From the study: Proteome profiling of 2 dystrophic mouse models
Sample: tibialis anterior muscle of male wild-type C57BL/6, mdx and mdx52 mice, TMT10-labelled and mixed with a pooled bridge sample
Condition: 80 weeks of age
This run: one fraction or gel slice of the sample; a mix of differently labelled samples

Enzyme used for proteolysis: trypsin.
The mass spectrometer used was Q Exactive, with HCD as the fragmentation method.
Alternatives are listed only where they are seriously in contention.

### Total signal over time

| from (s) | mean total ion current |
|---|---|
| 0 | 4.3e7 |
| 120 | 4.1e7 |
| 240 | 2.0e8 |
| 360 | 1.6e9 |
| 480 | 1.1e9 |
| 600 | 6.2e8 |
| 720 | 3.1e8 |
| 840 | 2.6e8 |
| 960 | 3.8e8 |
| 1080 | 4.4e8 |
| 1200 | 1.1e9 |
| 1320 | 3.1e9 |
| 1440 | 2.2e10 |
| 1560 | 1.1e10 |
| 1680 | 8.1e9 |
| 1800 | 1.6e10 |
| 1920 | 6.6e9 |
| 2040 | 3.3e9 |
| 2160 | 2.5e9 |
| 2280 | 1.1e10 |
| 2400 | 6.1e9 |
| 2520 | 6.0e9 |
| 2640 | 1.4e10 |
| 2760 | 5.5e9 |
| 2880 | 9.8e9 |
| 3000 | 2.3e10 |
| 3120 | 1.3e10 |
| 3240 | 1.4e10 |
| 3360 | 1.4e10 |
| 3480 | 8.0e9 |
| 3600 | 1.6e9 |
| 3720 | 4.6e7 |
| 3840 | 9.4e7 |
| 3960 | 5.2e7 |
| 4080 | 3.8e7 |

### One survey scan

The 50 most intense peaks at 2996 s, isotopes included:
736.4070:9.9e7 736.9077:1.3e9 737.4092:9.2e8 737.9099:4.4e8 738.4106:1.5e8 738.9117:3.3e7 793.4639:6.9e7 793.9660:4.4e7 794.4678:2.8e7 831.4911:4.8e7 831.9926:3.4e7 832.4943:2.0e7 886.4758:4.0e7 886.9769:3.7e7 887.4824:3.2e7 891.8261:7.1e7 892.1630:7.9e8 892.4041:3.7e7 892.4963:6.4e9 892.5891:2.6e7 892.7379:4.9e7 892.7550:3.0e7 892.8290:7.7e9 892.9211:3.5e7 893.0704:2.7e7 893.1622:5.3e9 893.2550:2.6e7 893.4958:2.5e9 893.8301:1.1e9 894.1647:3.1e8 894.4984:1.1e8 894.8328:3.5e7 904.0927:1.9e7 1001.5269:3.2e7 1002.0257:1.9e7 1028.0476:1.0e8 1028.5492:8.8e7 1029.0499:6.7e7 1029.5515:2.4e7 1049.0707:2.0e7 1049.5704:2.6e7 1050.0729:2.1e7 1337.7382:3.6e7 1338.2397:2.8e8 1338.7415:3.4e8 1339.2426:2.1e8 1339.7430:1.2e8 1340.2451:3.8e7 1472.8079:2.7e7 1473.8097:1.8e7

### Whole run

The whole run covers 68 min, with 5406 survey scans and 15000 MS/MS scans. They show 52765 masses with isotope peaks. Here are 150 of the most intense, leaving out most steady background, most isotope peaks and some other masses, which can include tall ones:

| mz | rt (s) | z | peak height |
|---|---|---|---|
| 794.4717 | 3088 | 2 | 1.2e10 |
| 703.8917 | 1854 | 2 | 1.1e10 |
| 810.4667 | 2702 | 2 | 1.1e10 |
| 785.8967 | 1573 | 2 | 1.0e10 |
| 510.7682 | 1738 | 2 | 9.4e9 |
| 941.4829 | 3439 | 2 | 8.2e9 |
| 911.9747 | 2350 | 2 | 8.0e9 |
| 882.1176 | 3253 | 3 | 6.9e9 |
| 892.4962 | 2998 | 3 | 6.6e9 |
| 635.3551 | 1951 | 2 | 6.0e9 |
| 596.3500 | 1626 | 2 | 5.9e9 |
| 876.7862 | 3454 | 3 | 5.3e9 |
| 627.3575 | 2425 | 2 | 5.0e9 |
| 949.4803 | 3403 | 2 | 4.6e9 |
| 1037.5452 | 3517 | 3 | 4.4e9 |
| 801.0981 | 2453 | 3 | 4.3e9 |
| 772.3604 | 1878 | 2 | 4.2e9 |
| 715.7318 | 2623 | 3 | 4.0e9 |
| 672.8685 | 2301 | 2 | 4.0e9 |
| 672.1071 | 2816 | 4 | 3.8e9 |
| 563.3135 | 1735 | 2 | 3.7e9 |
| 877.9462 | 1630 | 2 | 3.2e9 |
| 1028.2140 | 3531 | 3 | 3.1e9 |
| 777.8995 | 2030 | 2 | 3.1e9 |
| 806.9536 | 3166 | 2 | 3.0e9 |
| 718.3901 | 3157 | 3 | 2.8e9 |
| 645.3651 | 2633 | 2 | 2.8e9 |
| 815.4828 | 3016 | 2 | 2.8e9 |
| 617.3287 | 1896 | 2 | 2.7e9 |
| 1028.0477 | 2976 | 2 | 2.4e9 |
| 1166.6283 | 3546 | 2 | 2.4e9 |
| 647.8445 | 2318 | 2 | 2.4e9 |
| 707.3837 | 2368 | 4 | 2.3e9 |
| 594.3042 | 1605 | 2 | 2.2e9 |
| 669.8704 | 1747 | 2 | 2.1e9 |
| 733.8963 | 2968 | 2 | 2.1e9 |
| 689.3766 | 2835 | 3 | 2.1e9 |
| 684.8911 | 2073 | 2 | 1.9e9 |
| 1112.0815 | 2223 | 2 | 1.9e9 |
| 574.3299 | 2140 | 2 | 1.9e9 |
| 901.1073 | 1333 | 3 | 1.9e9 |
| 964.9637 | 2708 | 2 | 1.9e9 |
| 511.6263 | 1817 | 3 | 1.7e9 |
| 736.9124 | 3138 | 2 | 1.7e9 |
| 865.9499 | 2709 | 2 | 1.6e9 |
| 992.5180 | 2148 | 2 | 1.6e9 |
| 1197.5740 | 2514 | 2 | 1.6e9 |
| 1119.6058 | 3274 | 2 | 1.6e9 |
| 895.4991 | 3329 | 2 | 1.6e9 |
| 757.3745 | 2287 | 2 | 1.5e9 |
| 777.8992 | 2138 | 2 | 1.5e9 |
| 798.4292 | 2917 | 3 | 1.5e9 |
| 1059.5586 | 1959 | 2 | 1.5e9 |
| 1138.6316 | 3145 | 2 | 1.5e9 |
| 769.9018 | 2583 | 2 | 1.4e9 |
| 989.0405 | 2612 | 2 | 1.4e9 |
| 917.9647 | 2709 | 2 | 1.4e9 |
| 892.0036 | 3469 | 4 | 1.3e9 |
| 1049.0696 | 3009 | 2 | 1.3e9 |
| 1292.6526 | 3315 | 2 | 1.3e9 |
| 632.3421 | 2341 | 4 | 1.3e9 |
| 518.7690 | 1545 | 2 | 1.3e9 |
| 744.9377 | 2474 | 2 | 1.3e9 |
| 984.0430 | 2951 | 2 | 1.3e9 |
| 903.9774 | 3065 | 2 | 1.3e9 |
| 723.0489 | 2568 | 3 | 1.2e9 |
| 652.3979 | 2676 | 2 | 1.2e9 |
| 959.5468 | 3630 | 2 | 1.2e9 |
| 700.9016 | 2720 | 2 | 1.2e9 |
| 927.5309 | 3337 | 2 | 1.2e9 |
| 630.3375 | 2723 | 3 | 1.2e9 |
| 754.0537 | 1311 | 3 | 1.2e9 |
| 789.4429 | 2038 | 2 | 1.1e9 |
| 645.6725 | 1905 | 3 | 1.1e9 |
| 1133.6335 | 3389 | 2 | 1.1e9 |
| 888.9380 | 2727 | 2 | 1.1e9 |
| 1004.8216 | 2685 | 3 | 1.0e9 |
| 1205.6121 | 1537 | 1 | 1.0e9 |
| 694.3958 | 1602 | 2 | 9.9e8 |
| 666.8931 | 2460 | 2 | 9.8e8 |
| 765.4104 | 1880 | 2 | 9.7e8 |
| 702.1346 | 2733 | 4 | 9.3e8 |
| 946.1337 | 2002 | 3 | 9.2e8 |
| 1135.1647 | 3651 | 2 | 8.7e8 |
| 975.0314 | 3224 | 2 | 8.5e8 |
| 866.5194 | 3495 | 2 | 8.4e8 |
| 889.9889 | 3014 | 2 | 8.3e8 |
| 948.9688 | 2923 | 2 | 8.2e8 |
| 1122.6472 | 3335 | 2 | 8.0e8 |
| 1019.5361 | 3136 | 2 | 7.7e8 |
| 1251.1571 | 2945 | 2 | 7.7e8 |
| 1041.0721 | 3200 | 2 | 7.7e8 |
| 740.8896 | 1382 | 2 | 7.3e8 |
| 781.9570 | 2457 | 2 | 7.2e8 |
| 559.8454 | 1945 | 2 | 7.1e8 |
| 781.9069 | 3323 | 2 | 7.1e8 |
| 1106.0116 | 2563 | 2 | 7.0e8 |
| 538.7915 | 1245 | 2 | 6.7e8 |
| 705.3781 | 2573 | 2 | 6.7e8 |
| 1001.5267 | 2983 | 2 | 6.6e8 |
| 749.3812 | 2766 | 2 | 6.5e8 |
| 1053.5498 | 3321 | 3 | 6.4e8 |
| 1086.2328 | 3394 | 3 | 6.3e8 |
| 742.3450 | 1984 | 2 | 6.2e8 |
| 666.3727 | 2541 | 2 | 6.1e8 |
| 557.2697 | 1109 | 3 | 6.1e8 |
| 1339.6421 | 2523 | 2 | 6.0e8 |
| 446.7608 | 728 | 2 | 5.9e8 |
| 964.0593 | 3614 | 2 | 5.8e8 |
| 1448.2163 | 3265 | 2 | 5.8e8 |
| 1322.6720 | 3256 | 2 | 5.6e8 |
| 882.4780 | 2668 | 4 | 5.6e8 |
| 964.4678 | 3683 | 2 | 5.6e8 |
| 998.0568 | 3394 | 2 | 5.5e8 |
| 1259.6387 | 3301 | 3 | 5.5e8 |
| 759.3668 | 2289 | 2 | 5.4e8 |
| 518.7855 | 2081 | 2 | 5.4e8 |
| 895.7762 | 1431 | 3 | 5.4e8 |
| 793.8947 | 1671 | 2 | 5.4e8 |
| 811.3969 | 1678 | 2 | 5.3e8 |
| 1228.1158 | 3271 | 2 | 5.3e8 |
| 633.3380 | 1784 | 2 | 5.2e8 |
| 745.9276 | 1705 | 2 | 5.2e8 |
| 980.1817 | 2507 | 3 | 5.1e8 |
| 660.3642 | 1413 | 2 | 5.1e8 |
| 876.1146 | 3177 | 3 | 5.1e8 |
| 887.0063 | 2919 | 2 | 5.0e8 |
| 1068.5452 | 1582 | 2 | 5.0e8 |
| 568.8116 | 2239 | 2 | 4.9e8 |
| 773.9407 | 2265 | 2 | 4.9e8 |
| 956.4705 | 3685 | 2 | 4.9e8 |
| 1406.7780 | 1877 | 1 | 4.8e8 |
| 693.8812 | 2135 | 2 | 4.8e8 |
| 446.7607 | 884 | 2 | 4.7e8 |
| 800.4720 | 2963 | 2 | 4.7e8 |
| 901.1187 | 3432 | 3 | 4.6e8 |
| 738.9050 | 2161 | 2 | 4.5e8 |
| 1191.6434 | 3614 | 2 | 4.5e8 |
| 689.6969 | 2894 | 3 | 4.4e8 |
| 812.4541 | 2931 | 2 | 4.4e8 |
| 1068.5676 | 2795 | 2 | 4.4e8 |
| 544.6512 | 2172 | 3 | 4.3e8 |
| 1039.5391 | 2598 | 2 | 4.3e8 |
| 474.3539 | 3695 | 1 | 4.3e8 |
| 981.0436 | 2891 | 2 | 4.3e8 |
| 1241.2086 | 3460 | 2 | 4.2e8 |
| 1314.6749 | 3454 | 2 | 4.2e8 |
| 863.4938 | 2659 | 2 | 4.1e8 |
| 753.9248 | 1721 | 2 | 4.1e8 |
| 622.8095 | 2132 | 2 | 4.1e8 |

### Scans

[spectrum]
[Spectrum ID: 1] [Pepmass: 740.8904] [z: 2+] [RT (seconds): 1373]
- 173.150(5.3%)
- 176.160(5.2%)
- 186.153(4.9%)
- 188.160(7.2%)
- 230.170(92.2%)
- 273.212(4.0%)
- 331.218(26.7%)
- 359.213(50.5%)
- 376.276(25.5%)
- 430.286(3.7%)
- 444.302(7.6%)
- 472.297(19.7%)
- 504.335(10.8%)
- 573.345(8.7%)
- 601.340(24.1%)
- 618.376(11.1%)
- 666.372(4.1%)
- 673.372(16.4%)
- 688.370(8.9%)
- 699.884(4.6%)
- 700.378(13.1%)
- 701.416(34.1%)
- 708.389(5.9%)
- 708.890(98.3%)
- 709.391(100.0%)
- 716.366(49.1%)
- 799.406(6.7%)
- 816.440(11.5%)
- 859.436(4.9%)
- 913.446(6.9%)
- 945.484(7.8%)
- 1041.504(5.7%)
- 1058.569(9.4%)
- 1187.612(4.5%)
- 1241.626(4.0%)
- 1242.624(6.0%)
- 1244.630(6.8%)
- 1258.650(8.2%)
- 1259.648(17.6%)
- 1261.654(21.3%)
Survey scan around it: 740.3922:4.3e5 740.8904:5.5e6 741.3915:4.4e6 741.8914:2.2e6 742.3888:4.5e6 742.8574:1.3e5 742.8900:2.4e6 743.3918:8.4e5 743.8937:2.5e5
Peak annotations: 376.276 is y1, 504.335 is y2, 618.376 is y3, 359.213 is b1, 472.297 is b2, 601.340 is b3, 716.366 is b4, 701.416 is y4-CH4SO, 816.440 is y5-CH4SO, 945.484 is y6-CH4SO, 1058.569 is y7-CH4SO, 799.406 is b5-CH4SO, 913.446 is b6-CH4SO, 1041.504 is b7-CH4SO, 331.218 is a1, 444.302 is a2, 573.345 is a3, 688.370 is a4, 708.890 is precursor-CH4SO^2+, 230.170 is tag ion, 709.391 is precursor-CH4SO^2+ 13C
Interpretation: (tmt)-ELEDM(ox)NQK(tmt) (0.99)
Source protein: Troponin I, fast skeletal muscle (Tnni2, P13412)

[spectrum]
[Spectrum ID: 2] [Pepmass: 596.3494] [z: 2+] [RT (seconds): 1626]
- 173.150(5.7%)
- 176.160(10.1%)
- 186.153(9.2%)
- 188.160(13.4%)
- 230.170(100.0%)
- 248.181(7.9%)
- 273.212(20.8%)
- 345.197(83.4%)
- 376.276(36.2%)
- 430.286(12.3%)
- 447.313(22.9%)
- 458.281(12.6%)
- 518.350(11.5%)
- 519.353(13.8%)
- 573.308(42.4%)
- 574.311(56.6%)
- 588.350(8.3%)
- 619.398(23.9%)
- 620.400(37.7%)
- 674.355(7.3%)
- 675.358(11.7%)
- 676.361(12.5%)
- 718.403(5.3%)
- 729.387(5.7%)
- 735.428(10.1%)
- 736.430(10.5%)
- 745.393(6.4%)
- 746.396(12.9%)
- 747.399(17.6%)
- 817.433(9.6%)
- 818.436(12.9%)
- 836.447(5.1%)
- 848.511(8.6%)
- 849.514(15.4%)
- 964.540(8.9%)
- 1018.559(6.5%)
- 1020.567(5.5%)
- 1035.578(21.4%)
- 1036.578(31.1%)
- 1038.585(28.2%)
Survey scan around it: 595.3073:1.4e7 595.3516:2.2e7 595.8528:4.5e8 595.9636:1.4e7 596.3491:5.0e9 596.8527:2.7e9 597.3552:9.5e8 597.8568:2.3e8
Peak annotations: 376.276 is y1, 447.313 is y2, 518.350 is y3, 619.398 is y4, 345.197 is b1, 458.281 is b2, 573.308 is b3, 674.355 is b4, 745.393 is b5, 430.286 is a2, 230.170 is tag ion
Interpretation: (tmt)-DIDTAAK(tmt) (0.90)
Source protein: ATP synthase F(0) complex subunit C1, mitochondrial (Atp5mc1, Q9CR84) (or a close relative)

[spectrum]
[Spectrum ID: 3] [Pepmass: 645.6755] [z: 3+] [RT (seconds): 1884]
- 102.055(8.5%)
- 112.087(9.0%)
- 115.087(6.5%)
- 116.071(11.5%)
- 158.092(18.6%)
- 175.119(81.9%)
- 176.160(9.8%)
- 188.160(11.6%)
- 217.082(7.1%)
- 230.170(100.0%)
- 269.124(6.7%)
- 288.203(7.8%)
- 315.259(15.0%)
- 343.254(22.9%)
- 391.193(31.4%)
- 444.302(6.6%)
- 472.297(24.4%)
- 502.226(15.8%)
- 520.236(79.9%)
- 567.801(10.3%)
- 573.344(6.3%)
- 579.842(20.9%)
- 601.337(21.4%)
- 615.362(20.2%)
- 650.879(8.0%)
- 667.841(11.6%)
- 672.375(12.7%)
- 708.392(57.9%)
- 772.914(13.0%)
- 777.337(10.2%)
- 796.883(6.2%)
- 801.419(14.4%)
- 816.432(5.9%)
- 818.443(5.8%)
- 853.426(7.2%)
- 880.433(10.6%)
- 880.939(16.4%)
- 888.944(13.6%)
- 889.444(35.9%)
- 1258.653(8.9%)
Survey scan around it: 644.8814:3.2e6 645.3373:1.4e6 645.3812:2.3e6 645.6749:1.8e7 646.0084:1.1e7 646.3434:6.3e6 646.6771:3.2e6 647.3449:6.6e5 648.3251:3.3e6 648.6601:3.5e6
Peak annotations: 175.119 is y1, 391.193 is y3, 520.236 is y4, 777.337 is y7, 567.801 is y8^2+, 667.841 is y10^2+, 796.883 is y12^2+, 343.254 is b1, 472.297 is b2, 601.337 is b3, 672.375 is b4, 801.419 is b5, 579.842 is b6^2+, 615.362 is b7^2+, 650.879 is b8^2+, 708.392 is b9^2+, 772.914 is b10^2+, 816.432 is b11^2+, 158.092 is y1-NH3, 502.226 is y4-H2O, 315.259 is a1, 444.302 is a2, 573.344 is a3, 217.082 is ES internal, 102.055 is immonium E, 112.087 is immonium R-NH3, 230.170 is tag ion
Interpretation: (tmt)-LEEAEK(tmt)AADESER (0.99)
Source protein: Tropomyosin alpha-1 chain (Tpm1, P58771) (or a close relative)

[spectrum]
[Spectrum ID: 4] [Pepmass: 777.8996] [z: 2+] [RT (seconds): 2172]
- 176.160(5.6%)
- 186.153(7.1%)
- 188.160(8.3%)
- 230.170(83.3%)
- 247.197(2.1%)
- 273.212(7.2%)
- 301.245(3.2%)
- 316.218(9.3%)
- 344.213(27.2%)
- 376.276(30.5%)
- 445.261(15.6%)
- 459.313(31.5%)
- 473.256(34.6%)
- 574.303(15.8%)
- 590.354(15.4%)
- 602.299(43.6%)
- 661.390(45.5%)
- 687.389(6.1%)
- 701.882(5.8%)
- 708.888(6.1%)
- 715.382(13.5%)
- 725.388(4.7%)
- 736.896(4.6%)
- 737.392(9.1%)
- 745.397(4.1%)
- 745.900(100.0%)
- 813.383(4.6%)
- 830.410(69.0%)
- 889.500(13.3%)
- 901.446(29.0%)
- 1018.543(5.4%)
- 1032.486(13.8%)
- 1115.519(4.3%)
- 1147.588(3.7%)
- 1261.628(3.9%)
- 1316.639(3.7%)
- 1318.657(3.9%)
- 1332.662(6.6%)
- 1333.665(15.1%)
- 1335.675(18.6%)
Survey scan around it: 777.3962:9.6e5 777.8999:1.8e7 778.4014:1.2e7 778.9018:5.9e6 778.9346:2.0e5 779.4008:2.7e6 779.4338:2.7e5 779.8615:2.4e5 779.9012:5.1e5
Peak annotations: 376.276 is y1, 725.388 is y4, 344.213 is b1, 473.256 is b2, 602.299 is b3, 715.382 is b4, 830.410 is b5, 901.446 is b6, 1032.486 is b7, 459.313 is y2-CH4SO, 590.354 is y3-CH4SO, 661.390 is y4-CH4SO, 889.500 is y6-CH4SO, 1018.543 is y7-CH4SO, 1147.588 is y8-CH4SO, 813.383 is b5-NH3, 1115.519 is b8-CH4SO, 316.218 is a1, 445.261 is a2, 574.303 is a3, 687.389 is a4, 745.900 is precursor-CH4SO^2+, 230.170 is tag ion
Interpretation: (tmt)-NEELDAMM(ox)K(tmt) (0.95)
Source protein: Myosin regulatory light chain 11 (Myl11, P97457)

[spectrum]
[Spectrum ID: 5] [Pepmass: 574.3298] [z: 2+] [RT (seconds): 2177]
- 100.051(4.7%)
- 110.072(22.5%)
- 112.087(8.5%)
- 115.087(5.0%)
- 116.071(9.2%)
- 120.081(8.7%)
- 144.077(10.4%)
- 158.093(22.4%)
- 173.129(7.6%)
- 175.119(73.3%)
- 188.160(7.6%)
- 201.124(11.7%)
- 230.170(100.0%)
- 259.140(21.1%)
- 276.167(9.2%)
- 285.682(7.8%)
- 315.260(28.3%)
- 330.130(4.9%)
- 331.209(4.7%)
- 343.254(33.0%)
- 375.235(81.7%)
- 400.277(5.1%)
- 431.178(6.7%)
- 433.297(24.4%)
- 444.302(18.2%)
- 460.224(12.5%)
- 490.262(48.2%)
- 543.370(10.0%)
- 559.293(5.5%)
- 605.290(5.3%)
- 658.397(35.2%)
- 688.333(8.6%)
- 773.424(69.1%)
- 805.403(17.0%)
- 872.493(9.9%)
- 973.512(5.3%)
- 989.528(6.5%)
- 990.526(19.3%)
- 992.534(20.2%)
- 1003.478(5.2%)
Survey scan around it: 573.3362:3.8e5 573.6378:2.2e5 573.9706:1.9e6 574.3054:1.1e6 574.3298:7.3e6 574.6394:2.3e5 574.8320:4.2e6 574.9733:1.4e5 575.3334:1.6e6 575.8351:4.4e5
Peak annotations: 175.119 is y1, 276.167 is y2, 375.235 is y3, 490.262 is y4, 605.290 is y5, 805.403 is y7, 343.254 is b1, 444.302 is b2, 543.370 is b3, 658.397 is b4, 773.424 is b5, 872.493 is b6, 158.093 is y1-NH3, 259.140 is y2-NH3, 315.260 is a1, 173.129 is TV-CO internal, 201.124 is TV internal, 330.130 is VDD internal, 431.178 is TVDD internal, 112.087 is immonium R-NH3, 230.170 is tag ion
Interpretation: (tmt)-ITVDDVTR (0.99)
Source protein: Titin (Ttn, A2ASS6)

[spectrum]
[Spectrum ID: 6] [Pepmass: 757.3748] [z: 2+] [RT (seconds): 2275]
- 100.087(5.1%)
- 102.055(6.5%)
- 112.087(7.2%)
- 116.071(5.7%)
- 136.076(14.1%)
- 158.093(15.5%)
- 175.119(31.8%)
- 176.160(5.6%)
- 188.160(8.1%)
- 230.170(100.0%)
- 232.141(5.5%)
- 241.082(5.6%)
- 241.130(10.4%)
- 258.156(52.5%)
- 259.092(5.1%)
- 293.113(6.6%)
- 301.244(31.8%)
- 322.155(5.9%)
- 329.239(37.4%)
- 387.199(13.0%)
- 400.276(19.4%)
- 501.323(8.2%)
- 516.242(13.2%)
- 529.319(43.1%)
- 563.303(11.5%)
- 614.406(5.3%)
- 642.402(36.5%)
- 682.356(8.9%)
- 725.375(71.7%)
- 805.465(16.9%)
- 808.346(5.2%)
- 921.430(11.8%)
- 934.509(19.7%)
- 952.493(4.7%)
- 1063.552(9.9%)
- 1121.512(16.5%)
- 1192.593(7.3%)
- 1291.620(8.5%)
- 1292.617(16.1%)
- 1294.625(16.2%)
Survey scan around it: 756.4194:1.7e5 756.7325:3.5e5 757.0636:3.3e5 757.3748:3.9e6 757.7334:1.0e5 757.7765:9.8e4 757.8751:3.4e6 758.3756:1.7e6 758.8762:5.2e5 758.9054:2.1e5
Peak annotations: 175.119 is y1, 322.155 is y2, 329.239 is b1, 400.276 is b2, 529.319 is b3, 642.402 is b4, 805.465 is b5, 934.509 is b6, 1063.552 is b7, 1192.593 is b8, 158.093 is y1-NH3, 258.156 is y2-CH4SO, 387.199 is y3-CH4SO, 516.242 is y4-CH4SO, 808.346 is y6-CH4SO, 921.430 is y7-CH4SO, 1121.512 is y9-CH4SO, 301.244 is a1, 501.323 is a3, 614.406 is a4, 725.375 is precursor-CH4SO^2+, 241.082 is EE-H2O internal, 259.092 is EE internal, 293.113 is YE internal, 102.055 is immonium E, 112.087 is immonium R-NH3, 136.076 is immonium Y, 230.170 is tag ion
Interpretation: (tmt)-VAELYEEEM(ox)R (0.99)
Source protein: Desmin (Des, P31001)

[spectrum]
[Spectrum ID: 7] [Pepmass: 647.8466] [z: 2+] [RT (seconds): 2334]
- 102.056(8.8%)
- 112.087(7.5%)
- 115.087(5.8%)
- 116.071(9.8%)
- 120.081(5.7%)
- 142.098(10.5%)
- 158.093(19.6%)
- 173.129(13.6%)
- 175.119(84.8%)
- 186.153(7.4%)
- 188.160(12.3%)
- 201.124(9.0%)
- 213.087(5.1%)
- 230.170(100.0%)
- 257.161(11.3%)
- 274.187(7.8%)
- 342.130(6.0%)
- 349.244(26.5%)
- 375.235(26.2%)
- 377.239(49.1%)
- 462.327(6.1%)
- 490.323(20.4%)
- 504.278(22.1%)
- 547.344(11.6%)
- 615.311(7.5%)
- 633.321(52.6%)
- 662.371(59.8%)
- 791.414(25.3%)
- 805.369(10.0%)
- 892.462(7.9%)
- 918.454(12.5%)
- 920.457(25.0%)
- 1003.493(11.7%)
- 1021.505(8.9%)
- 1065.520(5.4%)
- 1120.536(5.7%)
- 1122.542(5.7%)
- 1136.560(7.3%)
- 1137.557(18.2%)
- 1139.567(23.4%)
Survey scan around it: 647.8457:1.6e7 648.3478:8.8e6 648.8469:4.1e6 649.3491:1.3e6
Peak annotations: 175.119 is y1, 274.187 is y2, 375.235 is y3, 504.278 is y4, 633.321 is y5, 805.369 is y7, 918.454 is y8, 377.239 is b1, 490.323 is b2, 547.344 is b3, 662.371 is b4, 791.414 is b5, 920.457 is b6, 1021.505 is b7, 158.093 is y1-NH3, 257.161 is y2-NH3, 615.311 is y5-H2O, 1003.493 is b7-H2O, 349.244 is a1, 462.327 is a2, 892.462 is a6, 173.129 is TV-CO internal, 201.124 is TV internal, 102.056 is immonium E, 112.087 is immonium R-NH3, 120.081 is immonium F, 230.170 is tag ion
Interpretation: (tmt)-FLGDEETVR (0.99)
Source protein: Phosphoglycerate mutase 2 (Pgam2, O70250) (or a close relative)

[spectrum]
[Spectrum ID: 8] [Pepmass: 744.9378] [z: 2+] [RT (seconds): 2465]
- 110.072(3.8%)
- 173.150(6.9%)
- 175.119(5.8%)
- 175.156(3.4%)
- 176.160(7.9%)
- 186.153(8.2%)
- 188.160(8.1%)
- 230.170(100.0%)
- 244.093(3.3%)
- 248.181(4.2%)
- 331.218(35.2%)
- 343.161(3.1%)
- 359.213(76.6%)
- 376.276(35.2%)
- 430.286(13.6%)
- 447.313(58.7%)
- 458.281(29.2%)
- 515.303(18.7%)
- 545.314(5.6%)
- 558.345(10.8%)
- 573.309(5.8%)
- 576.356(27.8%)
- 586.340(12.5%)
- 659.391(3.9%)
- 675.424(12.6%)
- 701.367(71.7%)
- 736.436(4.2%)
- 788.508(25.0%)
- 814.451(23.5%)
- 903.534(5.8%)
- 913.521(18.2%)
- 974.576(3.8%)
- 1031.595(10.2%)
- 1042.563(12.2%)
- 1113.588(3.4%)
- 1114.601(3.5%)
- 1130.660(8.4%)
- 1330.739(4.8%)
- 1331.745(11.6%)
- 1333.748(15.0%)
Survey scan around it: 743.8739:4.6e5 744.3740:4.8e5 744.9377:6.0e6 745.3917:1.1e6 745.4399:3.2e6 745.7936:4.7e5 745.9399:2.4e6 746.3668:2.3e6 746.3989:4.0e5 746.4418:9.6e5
Peak annotations: 376.276 is y1, 447.313 is y2, 576.356 is y3, 675.424 is y4, 788.508 is y5, 903.534 is y6, 974.576 is y7, 1031.595 is y8, 1130.660 is y9, 359.213 is b1, 458.281 is b2, 515.303 is b3, 586.340 is b4, 701.367 is b5, 814.451 is b6, 913.521 is b7, 1042.563 is b8, 558.345 is y3-H2O, 331.218 is a1, 430.286 is a2, 244.093 is GAD internal, 343.161 is VGAD internal, 230.170 is tag ion
Interpretation: (tmt)-EVGADLVEAK(tmt) (0.99)
Source protein: AMP deaminase 1 (Ampd1, Q3V1D3)

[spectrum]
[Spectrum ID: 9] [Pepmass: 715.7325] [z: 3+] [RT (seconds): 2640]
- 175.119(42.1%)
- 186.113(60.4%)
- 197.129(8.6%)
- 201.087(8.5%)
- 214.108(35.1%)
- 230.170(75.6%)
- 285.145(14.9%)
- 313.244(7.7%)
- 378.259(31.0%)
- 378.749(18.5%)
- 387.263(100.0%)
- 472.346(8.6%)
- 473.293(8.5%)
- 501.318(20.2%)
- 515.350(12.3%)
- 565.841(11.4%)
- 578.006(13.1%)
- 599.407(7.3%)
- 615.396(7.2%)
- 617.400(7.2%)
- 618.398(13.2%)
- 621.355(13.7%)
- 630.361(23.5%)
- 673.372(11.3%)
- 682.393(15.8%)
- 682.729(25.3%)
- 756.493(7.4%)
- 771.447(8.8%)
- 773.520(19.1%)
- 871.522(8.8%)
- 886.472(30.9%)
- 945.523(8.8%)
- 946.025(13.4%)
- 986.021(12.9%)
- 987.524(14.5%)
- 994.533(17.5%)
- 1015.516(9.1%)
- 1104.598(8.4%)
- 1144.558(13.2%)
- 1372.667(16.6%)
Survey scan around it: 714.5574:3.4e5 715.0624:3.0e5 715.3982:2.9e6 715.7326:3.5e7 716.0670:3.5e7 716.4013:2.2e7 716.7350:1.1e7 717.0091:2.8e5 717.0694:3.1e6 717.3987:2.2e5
Peak annotations: 175.119 is y1, 773.520 is y4, 387.263 is y4^2+, 501.318 is y6^2+, 565.841 is y7^2+, 630.361 is y8^2+, 771.447 is b4, 886.472 is b5, 1015.516 is b6, 1144.558 is b7, 1372.667 is b9, 515.350 is y2-NH3, 756.493 is y4-NH3, 378.749 is y4-NH3^2+, 871.522 is y5-NH3, 621.355 is y8-H2O^2+, 987.524 is a6, 201.087 is AE internal, 599.407 is QLK(tmt) internal, 230.170 is tag ion
Interpretation: (tmt)-IAEK(succ)DEEIDQLK(tmt)R (0.85)
Source protein: Myosin-4 (Myh4, Q5SX39) (or a close relative)

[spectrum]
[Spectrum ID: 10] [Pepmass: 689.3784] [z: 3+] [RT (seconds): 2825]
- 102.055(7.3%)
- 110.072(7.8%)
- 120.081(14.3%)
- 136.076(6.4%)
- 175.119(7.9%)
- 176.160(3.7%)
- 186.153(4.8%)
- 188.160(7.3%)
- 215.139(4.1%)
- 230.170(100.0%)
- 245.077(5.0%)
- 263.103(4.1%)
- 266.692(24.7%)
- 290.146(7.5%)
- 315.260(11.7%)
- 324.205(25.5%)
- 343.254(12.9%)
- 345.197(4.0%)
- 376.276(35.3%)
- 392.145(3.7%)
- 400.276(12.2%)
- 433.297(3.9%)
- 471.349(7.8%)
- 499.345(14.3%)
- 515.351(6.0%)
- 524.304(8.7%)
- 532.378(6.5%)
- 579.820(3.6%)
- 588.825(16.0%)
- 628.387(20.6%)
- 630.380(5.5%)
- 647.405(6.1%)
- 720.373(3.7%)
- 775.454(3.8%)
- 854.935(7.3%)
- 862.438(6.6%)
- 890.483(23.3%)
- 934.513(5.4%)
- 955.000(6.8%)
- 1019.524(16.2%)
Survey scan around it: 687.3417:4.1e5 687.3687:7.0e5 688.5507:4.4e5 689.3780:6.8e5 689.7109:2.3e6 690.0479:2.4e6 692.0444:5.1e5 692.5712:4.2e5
Peak annotations: 376.276 is y1, 532.378 is y2, 266.692 is y2^2+, 647.405 is y3, 324.205 is y3^2+, 934.513 is y6, 524.304 is y7^2+, 588.825 is y8^2+, 862.438 is y13^2+, 343.254 is b1, 400.276 is b2, 499.345 is b3, 628.387 is b4, 775.454 is b5, 890.483 is b6, 1019.524 is b7, 515.351 is y2-NH3, 630.380 is y3-NH3, 579.820 is y8-H2O^2+, 315.260 is a1, 471.349 is a3, 215.139 is IT internal, 245.077 is DE internal, 263.103 is FD internal, 392.145 is EFD internal, 102.055 is immonium E, 120.081 is immonium F, 230.170 is tag ion
Interpretation: (tmt)-LGVEFDEITADDRK(tmt) (0.99)
Source protein: Fatty acid-binding protein, adipocyte (Fabp4, P04117)

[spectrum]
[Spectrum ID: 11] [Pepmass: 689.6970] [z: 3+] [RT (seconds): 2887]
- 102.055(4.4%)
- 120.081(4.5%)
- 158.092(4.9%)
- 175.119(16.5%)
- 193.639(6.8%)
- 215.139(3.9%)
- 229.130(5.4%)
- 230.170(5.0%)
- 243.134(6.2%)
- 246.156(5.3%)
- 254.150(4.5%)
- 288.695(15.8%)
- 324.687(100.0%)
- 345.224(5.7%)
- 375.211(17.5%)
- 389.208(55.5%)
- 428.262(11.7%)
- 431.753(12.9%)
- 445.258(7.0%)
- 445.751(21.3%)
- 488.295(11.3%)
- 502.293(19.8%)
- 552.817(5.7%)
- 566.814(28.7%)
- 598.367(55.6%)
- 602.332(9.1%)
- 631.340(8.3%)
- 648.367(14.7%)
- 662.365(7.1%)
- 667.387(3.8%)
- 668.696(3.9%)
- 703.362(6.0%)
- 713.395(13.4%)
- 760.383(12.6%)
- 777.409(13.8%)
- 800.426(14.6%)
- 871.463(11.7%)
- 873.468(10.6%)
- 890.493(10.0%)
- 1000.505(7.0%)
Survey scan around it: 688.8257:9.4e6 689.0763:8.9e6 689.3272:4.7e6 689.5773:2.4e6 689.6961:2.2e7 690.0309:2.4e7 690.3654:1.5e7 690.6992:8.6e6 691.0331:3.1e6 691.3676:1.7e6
Peak annotations: 175.119 is y1, 246.156 is y2, 345.224 is y3, 662.365 is y6, 193.639 is b1^2+, 648.367 is b3, 324.687 is b3^2+, 777.409 is b4, 389.208 is b4^2+, 890.493 is b5, 445.751 is b5^2+, 502.293 is b6^2+, 566.814 is b7^2+, 602.332 is b8^2+, 703.362 is b10^2+, 158.092 is y1-NH3, 229.130 is y2-NH3, 428.262 is y4-CH4SO, 598.367 is y6-CH4SO, 713.395 is y7-CH4SO, 800.426 is y8-CH4SO, 871.463 is y9-CH4SO, 1000.505 is y10-CH4SO, 631.340 is b3-NH3, 760.383 is b4-NH3, 873.468 is b5-NH3, 215.139 is EI-CO internal, 243.134 is EI internal, 102.055 is immonium E, 120.081 is immonium F, 230.170 is tag ion
Interpretation: (tmt)-RFDEILEASDGIM(ox)VAR (0.99)
Source protein: Pyruvate kinase PKM (Pkm, P52480)

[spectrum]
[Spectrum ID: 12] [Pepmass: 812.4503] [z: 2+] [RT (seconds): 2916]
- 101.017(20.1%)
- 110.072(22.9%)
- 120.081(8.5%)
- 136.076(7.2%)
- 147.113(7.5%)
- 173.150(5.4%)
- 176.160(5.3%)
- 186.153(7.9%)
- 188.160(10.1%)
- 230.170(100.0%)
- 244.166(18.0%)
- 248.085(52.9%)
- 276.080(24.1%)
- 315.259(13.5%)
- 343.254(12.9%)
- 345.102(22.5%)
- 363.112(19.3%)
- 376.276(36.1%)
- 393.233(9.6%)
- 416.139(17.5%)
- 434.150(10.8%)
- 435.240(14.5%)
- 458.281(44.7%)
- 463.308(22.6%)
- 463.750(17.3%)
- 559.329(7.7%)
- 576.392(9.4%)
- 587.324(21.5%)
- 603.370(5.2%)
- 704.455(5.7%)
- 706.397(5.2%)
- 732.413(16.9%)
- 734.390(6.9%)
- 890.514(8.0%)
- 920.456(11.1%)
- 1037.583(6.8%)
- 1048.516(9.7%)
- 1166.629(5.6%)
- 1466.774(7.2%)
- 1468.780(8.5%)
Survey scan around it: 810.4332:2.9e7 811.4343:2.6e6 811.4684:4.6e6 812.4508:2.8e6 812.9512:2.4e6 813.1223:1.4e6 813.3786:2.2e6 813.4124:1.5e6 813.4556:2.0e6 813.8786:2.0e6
Peak annotations: 376.276 is y1, 463.308 is y2, 576.392 is y3, 704.455 is y4, 890.514 is y6, 1037.583 is y7, 1166.629 is y8, 343.254 is b1, 458.281 is b2, 587.324 is b3, 734.390 is b4, 920.456 is b6, 1048.516 is b7, 315.259 is a1, 559.329 is a3, 706.397 is a4, 120.081 is immonium F, 230.170 is tag ion
Interpretation: (tmt)-LDEFGEQLSK(tmt) (0.90)
Source protein: Sarcoplasmic/endoplasmic reticulum calcium ATPase 1 (Atp2a1, Q8R429) (or a close relative)

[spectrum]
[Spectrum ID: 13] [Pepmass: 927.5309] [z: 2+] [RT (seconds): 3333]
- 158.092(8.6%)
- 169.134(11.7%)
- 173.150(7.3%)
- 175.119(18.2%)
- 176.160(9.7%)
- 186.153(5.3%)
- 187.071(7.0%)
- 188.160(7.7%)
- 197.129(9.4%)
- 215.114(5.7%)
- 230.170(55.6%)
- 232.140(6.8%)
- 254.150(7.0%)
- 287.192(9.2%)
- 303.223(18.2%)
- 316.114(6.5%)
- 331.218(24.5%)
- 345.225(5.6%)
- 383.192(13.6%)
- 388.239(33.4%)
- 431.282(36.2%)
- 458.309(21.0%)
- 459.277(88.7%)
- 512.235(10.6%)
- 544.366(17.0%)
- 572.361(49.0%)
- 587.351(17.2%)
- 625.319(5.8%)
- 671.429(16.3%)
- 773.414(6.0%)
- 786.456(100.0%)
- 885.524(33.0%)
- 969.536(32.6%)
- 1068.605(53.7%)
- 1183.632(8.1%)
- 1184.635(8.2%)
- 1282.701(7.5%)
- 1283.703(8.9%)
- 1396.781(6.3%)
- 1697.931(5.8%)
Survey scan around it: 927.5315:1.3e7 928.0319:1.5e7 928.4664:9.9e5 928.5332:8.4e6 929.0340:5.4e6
Peak annotations: 175.119 is y1, 232.140 is y2, 345.225 is y3, 458.309 is y4, 587.351 is y5, 773.414 is y7, 969.536 is y9, 1068.605 is y10, 1183.632 is y11, 1282.701 is y12, 331.218 is b1, 388.239 is b2, 459.277 is b3, 572.361 is b4, 671.429 is b5, 786.456 is b6, 885.524 is b7, 158.092 is y1-NH3, 215.114 is y2-NH3, 303.223 is a1, 431.282 is a3, 544.366 is a4, 169.134 is VP-CO internal, 187.071 is GE internal, 197.129 is VP internal, 254.150 is PVG internal, 316.114 is GEE internal, 383.192 is PVGE internal, 512.235 is PVGEE internal, 625.319 is PVGEEL internal, 230.170 is tag ion, 1184.635 is y11 13C, 1283.703 is y12 13C
Interpretation: (tmt)-TGAIVDVPVGEELLGR (0.99)
Source protein: ATP synthase F(1) complex subunit alpha, mitochondrial (Atp5f1a, Q03265)

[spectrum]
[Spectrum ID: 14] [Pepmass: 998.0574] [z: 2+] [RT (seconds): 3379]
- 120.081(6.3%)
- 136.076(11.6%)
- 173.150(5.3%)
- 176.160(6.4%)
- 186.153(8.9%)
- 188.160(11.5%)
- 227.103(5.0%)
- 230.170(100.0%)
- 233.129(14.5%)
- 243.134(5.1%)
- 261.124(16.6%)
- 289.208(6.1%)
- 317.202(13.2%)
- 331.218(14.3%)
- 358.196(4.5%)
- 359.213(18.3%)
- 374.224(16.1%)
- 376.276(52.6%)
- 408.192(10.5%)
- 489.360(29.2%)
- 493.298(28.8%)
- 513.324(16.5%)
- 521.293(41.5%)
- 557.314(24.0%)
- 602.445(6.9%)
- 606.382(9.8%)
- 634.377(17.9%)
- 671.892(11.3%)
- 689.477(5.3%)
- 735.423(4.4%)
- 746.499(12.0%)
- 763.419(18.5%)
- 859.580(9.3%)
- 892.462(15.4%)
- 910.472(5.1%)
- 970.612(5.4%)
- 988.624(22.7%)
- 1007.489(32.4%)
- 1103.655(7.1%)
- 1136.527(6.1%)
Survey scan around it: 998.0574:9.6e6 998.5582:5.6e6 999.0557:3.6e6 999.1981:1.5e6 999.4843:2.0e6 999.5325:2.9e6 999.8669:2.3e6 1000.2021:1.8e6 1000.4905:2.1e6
Peak annotations: 376.276 is y1, 489.360 is y2, 602.445 is y3, 689.477 is y4, 746.499 is y5, 859.580 is y6, 988.624 is y7, 1103.655 is y8, 317.202 is b1, 374.224 is b2, 521.293 is b3, 634.377 is b4, 763.419 is b5, 892.462 is b6, 1007.489 is b7, 1136.527 is b8, 970.612 is y7-H2O, 289.208 is a1, 493.298 is a3, 606.382 is a4, 735.423 is a5, 243.134 is IE internal, 120.081 is immonium F, 230.170 is tag ion
Interpretation: (tmt)-SGFIEEDELGSILK(tmt) (0.99)
Source protein: Parvalbumin alpha (Pvalb, P32848)

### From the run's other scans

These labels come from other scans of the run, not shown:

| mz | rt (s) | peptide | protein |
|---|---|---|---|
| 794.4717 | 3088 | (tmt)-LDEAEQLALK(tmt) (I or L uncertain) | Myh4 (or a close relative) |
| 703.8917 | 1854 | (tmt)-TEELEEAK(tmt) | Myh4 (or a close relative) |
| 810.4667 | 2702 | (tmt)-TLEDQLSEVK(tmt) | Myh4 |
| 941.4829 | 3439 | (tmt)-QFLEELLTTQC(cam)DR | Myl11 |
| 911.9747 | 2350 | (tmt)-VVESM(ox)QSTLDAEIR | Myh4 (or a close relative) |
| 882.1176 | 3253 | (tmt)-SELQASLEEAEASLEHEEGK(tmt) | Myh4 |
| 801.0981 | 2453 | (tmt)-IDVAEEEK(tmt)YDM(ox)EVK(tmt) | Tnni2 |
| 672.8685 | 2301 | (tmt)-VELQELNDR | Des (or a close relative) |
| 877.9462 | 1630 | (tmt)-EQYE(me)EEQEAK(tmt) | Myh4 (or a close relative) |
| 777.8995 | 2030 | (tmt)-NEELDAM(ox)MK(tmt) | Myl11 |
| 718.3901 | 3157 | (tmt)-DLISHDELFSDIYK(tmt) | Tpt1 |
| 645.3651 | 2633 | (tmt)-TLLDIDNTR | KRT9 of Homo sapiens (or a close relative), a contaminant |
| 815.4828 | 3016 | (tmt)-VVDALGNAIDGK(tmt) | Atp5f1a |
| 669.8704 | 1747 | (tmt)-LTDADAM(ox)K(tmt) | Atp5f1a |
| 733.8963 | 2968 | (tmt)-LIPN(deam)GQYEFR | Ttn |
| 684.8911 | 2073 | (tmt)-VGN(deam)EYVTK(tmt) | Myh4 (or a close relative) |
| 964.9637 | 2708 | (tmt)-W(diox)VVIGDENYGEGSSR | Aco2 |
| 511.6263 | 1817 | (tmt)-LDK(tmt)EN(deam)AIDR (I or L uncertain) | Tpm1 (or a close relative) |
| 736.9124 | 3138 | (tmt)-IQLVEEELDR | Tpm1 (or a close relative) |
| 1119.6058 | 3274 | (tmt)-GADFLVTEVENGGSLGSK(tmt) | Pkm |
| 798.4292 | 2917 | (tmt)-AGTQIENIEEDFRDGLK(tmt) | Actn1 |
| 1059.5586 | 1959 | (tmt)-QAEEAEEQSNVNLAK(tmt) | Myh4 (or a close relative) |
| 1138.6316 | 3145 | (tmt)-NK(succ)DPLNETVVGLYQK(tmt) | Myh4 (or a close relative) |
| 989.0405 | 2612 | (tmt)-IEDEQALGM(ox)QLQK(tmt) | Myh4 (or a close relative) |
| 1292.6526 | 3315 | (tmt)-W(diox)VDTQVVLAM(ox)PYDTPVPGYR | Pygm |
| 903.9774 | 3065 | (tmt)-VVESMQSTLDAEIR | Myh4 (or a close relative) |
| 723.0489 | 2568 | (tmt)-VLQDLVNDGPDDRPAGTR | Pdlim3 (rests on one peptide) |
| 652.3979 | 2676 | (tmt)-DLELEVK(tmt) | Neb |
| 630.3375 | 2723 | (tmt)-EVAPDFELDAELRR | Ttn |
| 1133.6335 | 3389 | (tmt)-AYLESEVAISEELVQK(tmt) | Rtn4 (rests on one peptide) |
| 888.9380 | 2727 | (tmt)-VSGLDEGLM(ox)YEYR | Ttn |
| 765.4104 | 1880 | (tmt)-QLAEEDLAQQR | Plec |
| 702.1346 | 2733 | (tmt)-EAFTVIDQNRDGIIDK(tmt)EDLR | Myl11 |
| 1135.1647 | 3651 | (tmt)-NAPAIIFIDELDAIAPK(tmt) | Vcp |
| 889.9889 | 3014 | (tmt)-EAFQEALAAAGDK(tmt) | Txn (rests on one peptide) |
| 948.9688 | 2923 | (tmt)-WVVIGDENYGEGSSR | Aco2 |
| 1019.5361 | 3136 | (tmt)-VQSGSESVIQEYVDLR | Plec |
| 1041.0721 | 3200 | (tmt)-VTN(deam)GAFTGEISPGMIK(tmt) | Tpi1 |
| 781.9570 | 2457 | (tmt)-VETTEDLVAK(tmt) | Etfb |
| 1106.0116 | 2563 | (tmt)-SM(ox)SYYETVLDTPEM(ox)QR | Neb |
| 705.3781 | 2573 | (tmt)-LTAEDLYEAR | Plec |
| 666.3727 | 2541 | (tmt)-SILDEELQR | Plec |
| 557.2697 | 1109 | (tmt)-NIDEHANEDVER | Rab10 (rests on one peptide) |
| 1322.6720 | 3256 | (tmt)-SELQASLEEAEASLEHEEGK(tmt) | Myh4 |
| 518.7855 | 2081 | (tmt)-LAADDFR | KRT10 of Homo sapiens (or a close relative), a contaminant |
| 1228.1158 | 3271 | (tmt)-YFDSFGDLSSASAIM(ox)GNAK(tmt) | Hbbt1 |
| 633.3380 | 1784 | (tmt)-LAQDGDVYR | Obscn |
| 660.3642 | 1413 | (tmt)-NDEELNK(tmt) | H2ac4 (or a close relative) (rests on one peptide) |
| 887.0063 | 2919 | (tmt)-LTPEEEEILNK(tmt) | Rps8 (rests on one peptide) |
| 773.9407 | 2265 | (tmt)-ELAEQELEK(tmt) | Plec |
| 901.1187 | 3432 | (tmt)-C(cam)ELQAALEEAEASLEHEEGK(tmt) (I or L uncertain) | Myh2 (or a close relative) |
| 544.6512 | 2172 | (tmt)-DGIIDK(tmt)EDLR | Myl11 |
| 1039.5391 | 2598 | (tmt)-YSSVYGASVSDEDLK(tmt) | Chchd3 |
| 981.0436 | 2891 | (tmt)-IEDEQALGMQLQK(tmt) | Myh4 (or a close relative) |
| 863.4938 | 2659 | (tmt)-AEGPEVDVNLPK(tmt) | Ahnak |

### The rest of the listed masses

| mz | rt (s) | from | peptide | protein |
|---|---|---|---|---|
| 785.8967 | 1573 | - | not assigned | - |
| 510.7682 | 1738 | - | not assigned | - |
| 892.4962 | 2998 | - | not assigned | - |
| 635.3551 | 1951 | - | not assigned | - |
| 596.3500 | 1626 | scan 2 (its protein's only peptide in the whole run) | (tmt)-DIDTAAK(tmt) | Atp5mc1 (or a close relative) (rests on one peptide) |
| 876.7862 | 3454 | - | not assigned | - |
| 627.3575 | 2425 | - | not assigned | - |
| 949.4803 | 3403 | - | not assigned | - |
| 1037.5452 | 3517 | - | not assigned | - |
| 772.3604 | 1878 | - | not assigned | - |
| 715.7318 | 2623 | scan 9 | (tmt)-IAEK(succ)DEEIDQLK(tmt)R | Myh4 (or a close relative) |
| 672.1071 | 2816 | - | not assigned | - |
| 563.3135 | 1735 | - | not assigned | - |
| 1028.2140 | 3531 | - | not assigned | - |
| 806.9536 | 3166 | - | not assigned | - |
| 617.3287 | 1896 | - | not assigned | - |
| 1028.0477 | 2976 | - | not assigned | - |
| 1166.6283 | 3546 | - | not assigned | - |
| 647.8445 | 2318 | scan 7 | (tmt)-FLGDEETVR | Pgam2 (or a close relative) |
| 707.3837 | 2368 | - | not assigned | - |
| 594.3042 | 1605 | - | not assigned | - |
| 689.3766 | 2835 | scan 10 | (tmt)-LGVEFDEITADDRK(tmt) | Fabp4 |
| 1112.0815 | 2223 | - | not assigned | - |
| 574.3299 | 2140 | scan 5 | (tmt)-ITVDDVTR | Ttn |
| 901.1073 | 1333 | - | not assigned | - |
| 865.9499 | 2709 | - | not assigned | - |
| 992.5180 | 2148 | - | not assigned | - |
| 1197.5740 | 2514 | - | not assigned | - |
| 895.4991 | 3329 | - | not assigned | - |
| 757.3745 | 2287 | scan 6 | (tmt)-VAELYEEEM(ox)R | Des |
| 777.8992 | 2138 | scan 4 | (tmt)-NEELDAMM(ox)K(tmt) | Myl11 |
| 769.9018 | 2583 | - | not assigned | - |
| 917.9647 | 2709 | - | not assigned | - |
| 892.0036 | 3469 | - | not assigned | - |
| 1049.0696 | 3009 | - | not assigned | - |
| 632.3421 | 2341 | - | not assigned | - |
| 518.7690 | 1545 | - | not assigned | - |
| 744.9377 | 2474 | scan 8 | (tmt)-EVGADLVEAK(tmt) | Ampd1 |
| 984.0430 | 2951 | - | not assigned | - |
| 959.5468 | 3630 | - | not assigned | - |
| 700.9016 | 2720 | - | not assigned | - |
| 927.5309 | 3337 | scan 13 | (tmt)-TGAIVDVPVGEELLGR | Atp5f1a |
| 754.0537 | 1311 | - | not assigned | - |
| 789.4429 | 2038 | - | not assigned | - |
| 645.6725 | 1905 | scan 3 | (tmt)-LEEAEK(tmt)AADESER | Tpm1 (or a close relative) |
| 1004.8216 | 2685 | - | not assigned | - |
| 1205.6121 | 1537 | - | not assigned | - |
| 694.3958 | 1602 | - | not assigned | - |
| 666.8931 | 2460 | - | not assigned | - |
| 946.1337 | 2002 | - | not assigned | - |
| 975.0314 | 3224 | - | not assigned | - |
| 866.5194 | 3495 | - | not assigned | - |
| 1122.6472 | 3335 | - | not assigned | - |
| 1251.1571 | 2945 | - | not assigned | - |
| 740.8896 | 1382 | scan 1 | (tmt)-ELEDM(ox)NQK(tmt) | Tnni2 |
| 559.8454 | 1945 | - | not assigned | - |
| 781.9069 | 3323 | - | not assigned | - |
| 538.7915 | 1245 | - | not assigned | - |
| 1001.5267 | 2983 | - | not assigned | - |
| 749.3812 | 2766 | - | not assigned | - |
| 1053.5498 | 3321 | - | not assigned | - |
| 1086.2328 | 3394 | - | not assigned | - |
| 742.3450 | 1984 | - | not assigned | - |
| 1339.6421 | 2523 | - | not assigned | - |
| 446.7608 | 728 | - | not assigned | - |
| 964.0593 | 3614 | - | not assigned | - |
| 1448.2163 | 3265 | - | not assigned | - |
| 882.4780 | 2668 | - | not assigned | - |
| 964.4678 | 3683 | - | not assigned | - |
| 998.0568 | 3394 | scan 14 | (tmt)-SGFIEEDELGSILK(tmt) | Pvalb |
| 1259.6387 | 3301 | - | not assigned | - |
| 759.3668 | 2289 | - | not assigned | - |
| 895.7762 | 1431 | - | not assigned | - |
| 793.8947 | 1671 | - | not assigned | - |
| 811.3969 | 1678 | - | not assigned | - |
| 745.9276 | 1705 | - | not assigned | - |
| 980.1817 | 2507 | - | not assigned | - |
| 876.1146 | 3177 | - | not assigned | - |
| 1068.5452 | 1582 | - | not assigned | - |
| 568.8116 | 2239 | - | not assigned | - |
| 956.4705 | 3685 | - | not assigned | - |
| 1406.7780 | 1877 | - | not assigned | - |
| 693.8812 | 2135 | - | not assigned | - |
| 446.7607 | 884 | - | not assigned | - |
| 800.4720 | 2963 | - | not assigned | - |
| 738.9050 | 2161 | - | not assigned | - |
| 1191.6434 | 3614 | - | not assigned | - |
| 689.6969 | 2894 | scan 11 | (tmt)-RFDEILEASDGIM(ox)VAR | Pkm |
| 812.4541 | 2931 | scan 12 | (tmt)-LDEFGEQLSK(tmt) | Atp2a1 (or a close relative) |
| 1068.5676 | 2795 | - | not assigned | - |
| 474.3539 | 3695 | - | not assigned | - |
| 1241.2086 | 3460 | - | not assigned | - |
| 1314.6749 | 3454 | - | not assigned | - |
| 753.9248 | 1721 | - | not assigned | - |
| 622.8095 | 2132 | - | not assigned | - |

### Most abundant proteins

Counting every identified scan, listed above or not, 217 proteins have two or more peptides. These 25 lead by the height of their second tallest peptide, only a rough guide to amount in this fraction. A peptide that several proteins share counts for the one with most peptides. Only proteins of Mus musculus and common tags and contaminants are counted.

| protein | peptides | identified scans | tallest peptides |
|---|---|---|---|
| Myosin-4 (Myh4, Q5SX39) | 74 | 223 | 1.2e10 1.1e10 1.1e10 |
| Actin, alpha skeletal muscle (Acta1, P68134) | 12 | 83 | 1.4e10 8.8e9 2.1e9 |
| Myosin regulatory light chain 11 (Myl11, P97457) | 14 | 51 | 8.2e9 3.1e9 9.3e8 |
| ATP synthase F(1) complex subunit alpha, mitochondrial (Atp5f1a, Q03265) | 6 | 12 | 2.8e9 2.1e9 1.2e9 |
| Titin (Ttn, A2ASS6) | 147 | 191 | 2.1e9 1.9e9 1.2e9 |
| Tropomyosin alpha-1 chain (Tpm1, P58771) | 15 | 25 | 1.7e9 1.7e9 1.1e9 |
| Desmin (Des, P31001) | 8 | 17 | 4.0e9 1.5e9 5.4e7 |
| Plectin (Plec, Q9QXS1) | 16 | 20 | 9.7e8 7.7e8 6.7e8 |
| Troponin I, fast skeletal muscle (Tnni2, P13412) | 2 | 15 | 4.3e9 7.3e8 |
| Keratin, type I cytoskeletal 9 (KRT9, P35527, Homo sapiens), a common contaminant | 4 | 9 | 2.8e9 7.2e8 1.3e7 |
| Nebulin (Neb, A0A571BF58) | 42 | 64 | 1.2e9 7.0e8 2.2e8 |
| Pyruvate kinase PKM (Pkm, P52480) | 6 | 9 | 1.6e9 4.4e8 1.8e7 |
| AHNAK nucleoprotein (Ahnak, E9Q616) | 9 | 12 | 4.9e8 4.1e8 8.0e7 |
| Sarcoplasmic/endoplasmic reticulum calcium ATPase 1 (Atp2a1, Q8R429) | 15 | 18 | 4.4e8 3.2e8 3.1e8 |
| Albumin (Alb, P07724) | 4 | 4 | 3.4e8 2.8e8 1.4e8 |
| Beta-enolase (Eno3, P21550) | 9 | 13 | 3.1e8 2.7e8 1.2e8 |
| Myosin light chain 1/3, skeletal muscle isoform (Myl1, P05977) | 4 | 8 | 3.6e8 2.4e8 5.4e7 |
| Myosin-binding protein C, slow-type (Mybpc1, A0A571BEN1) | 12 | 22 | 2.0e8 1.7e8 4.8e7 |
| ATP synthase F(1) complex catalytic subunit beta, mitochondrial (Atp5f1b, P56480) | 5 | 7 | 2.6e8 1.6e8 9.8e6 |
| Non-selective voltage-gated ion channel VDAC1 (Vdac1, Q60932) | 3 | 4 | 2.2e8 1.6e8 4.4e6 |
| Myosin-2 (Myh2, G3UW82) | 4 | 5 | 4.6e8 1.5e8 9.1e6 |
| Troponin C, skeletal muscle (Tnnc2, P20801) | 5 | 5 | 1.7e8 1.4e8 7.4e7 |
| Glyceraldehyde-3-phosphate dehydrogenase (Gapdh, P16858) | 4 | 23 | 2.4e8 1.3e8 9.4e6 |
| Myosin-binding protein C, fast-type (Mybpc2, Q5XKE0) | 16 | 20 | 2.0e8 1.2e8 4.3e7 |
| Ryanodine receptor 1 (Ryr1, E9PZQ0) | 10 | 12 | 3.1e8 1.2e8 3.3e7 |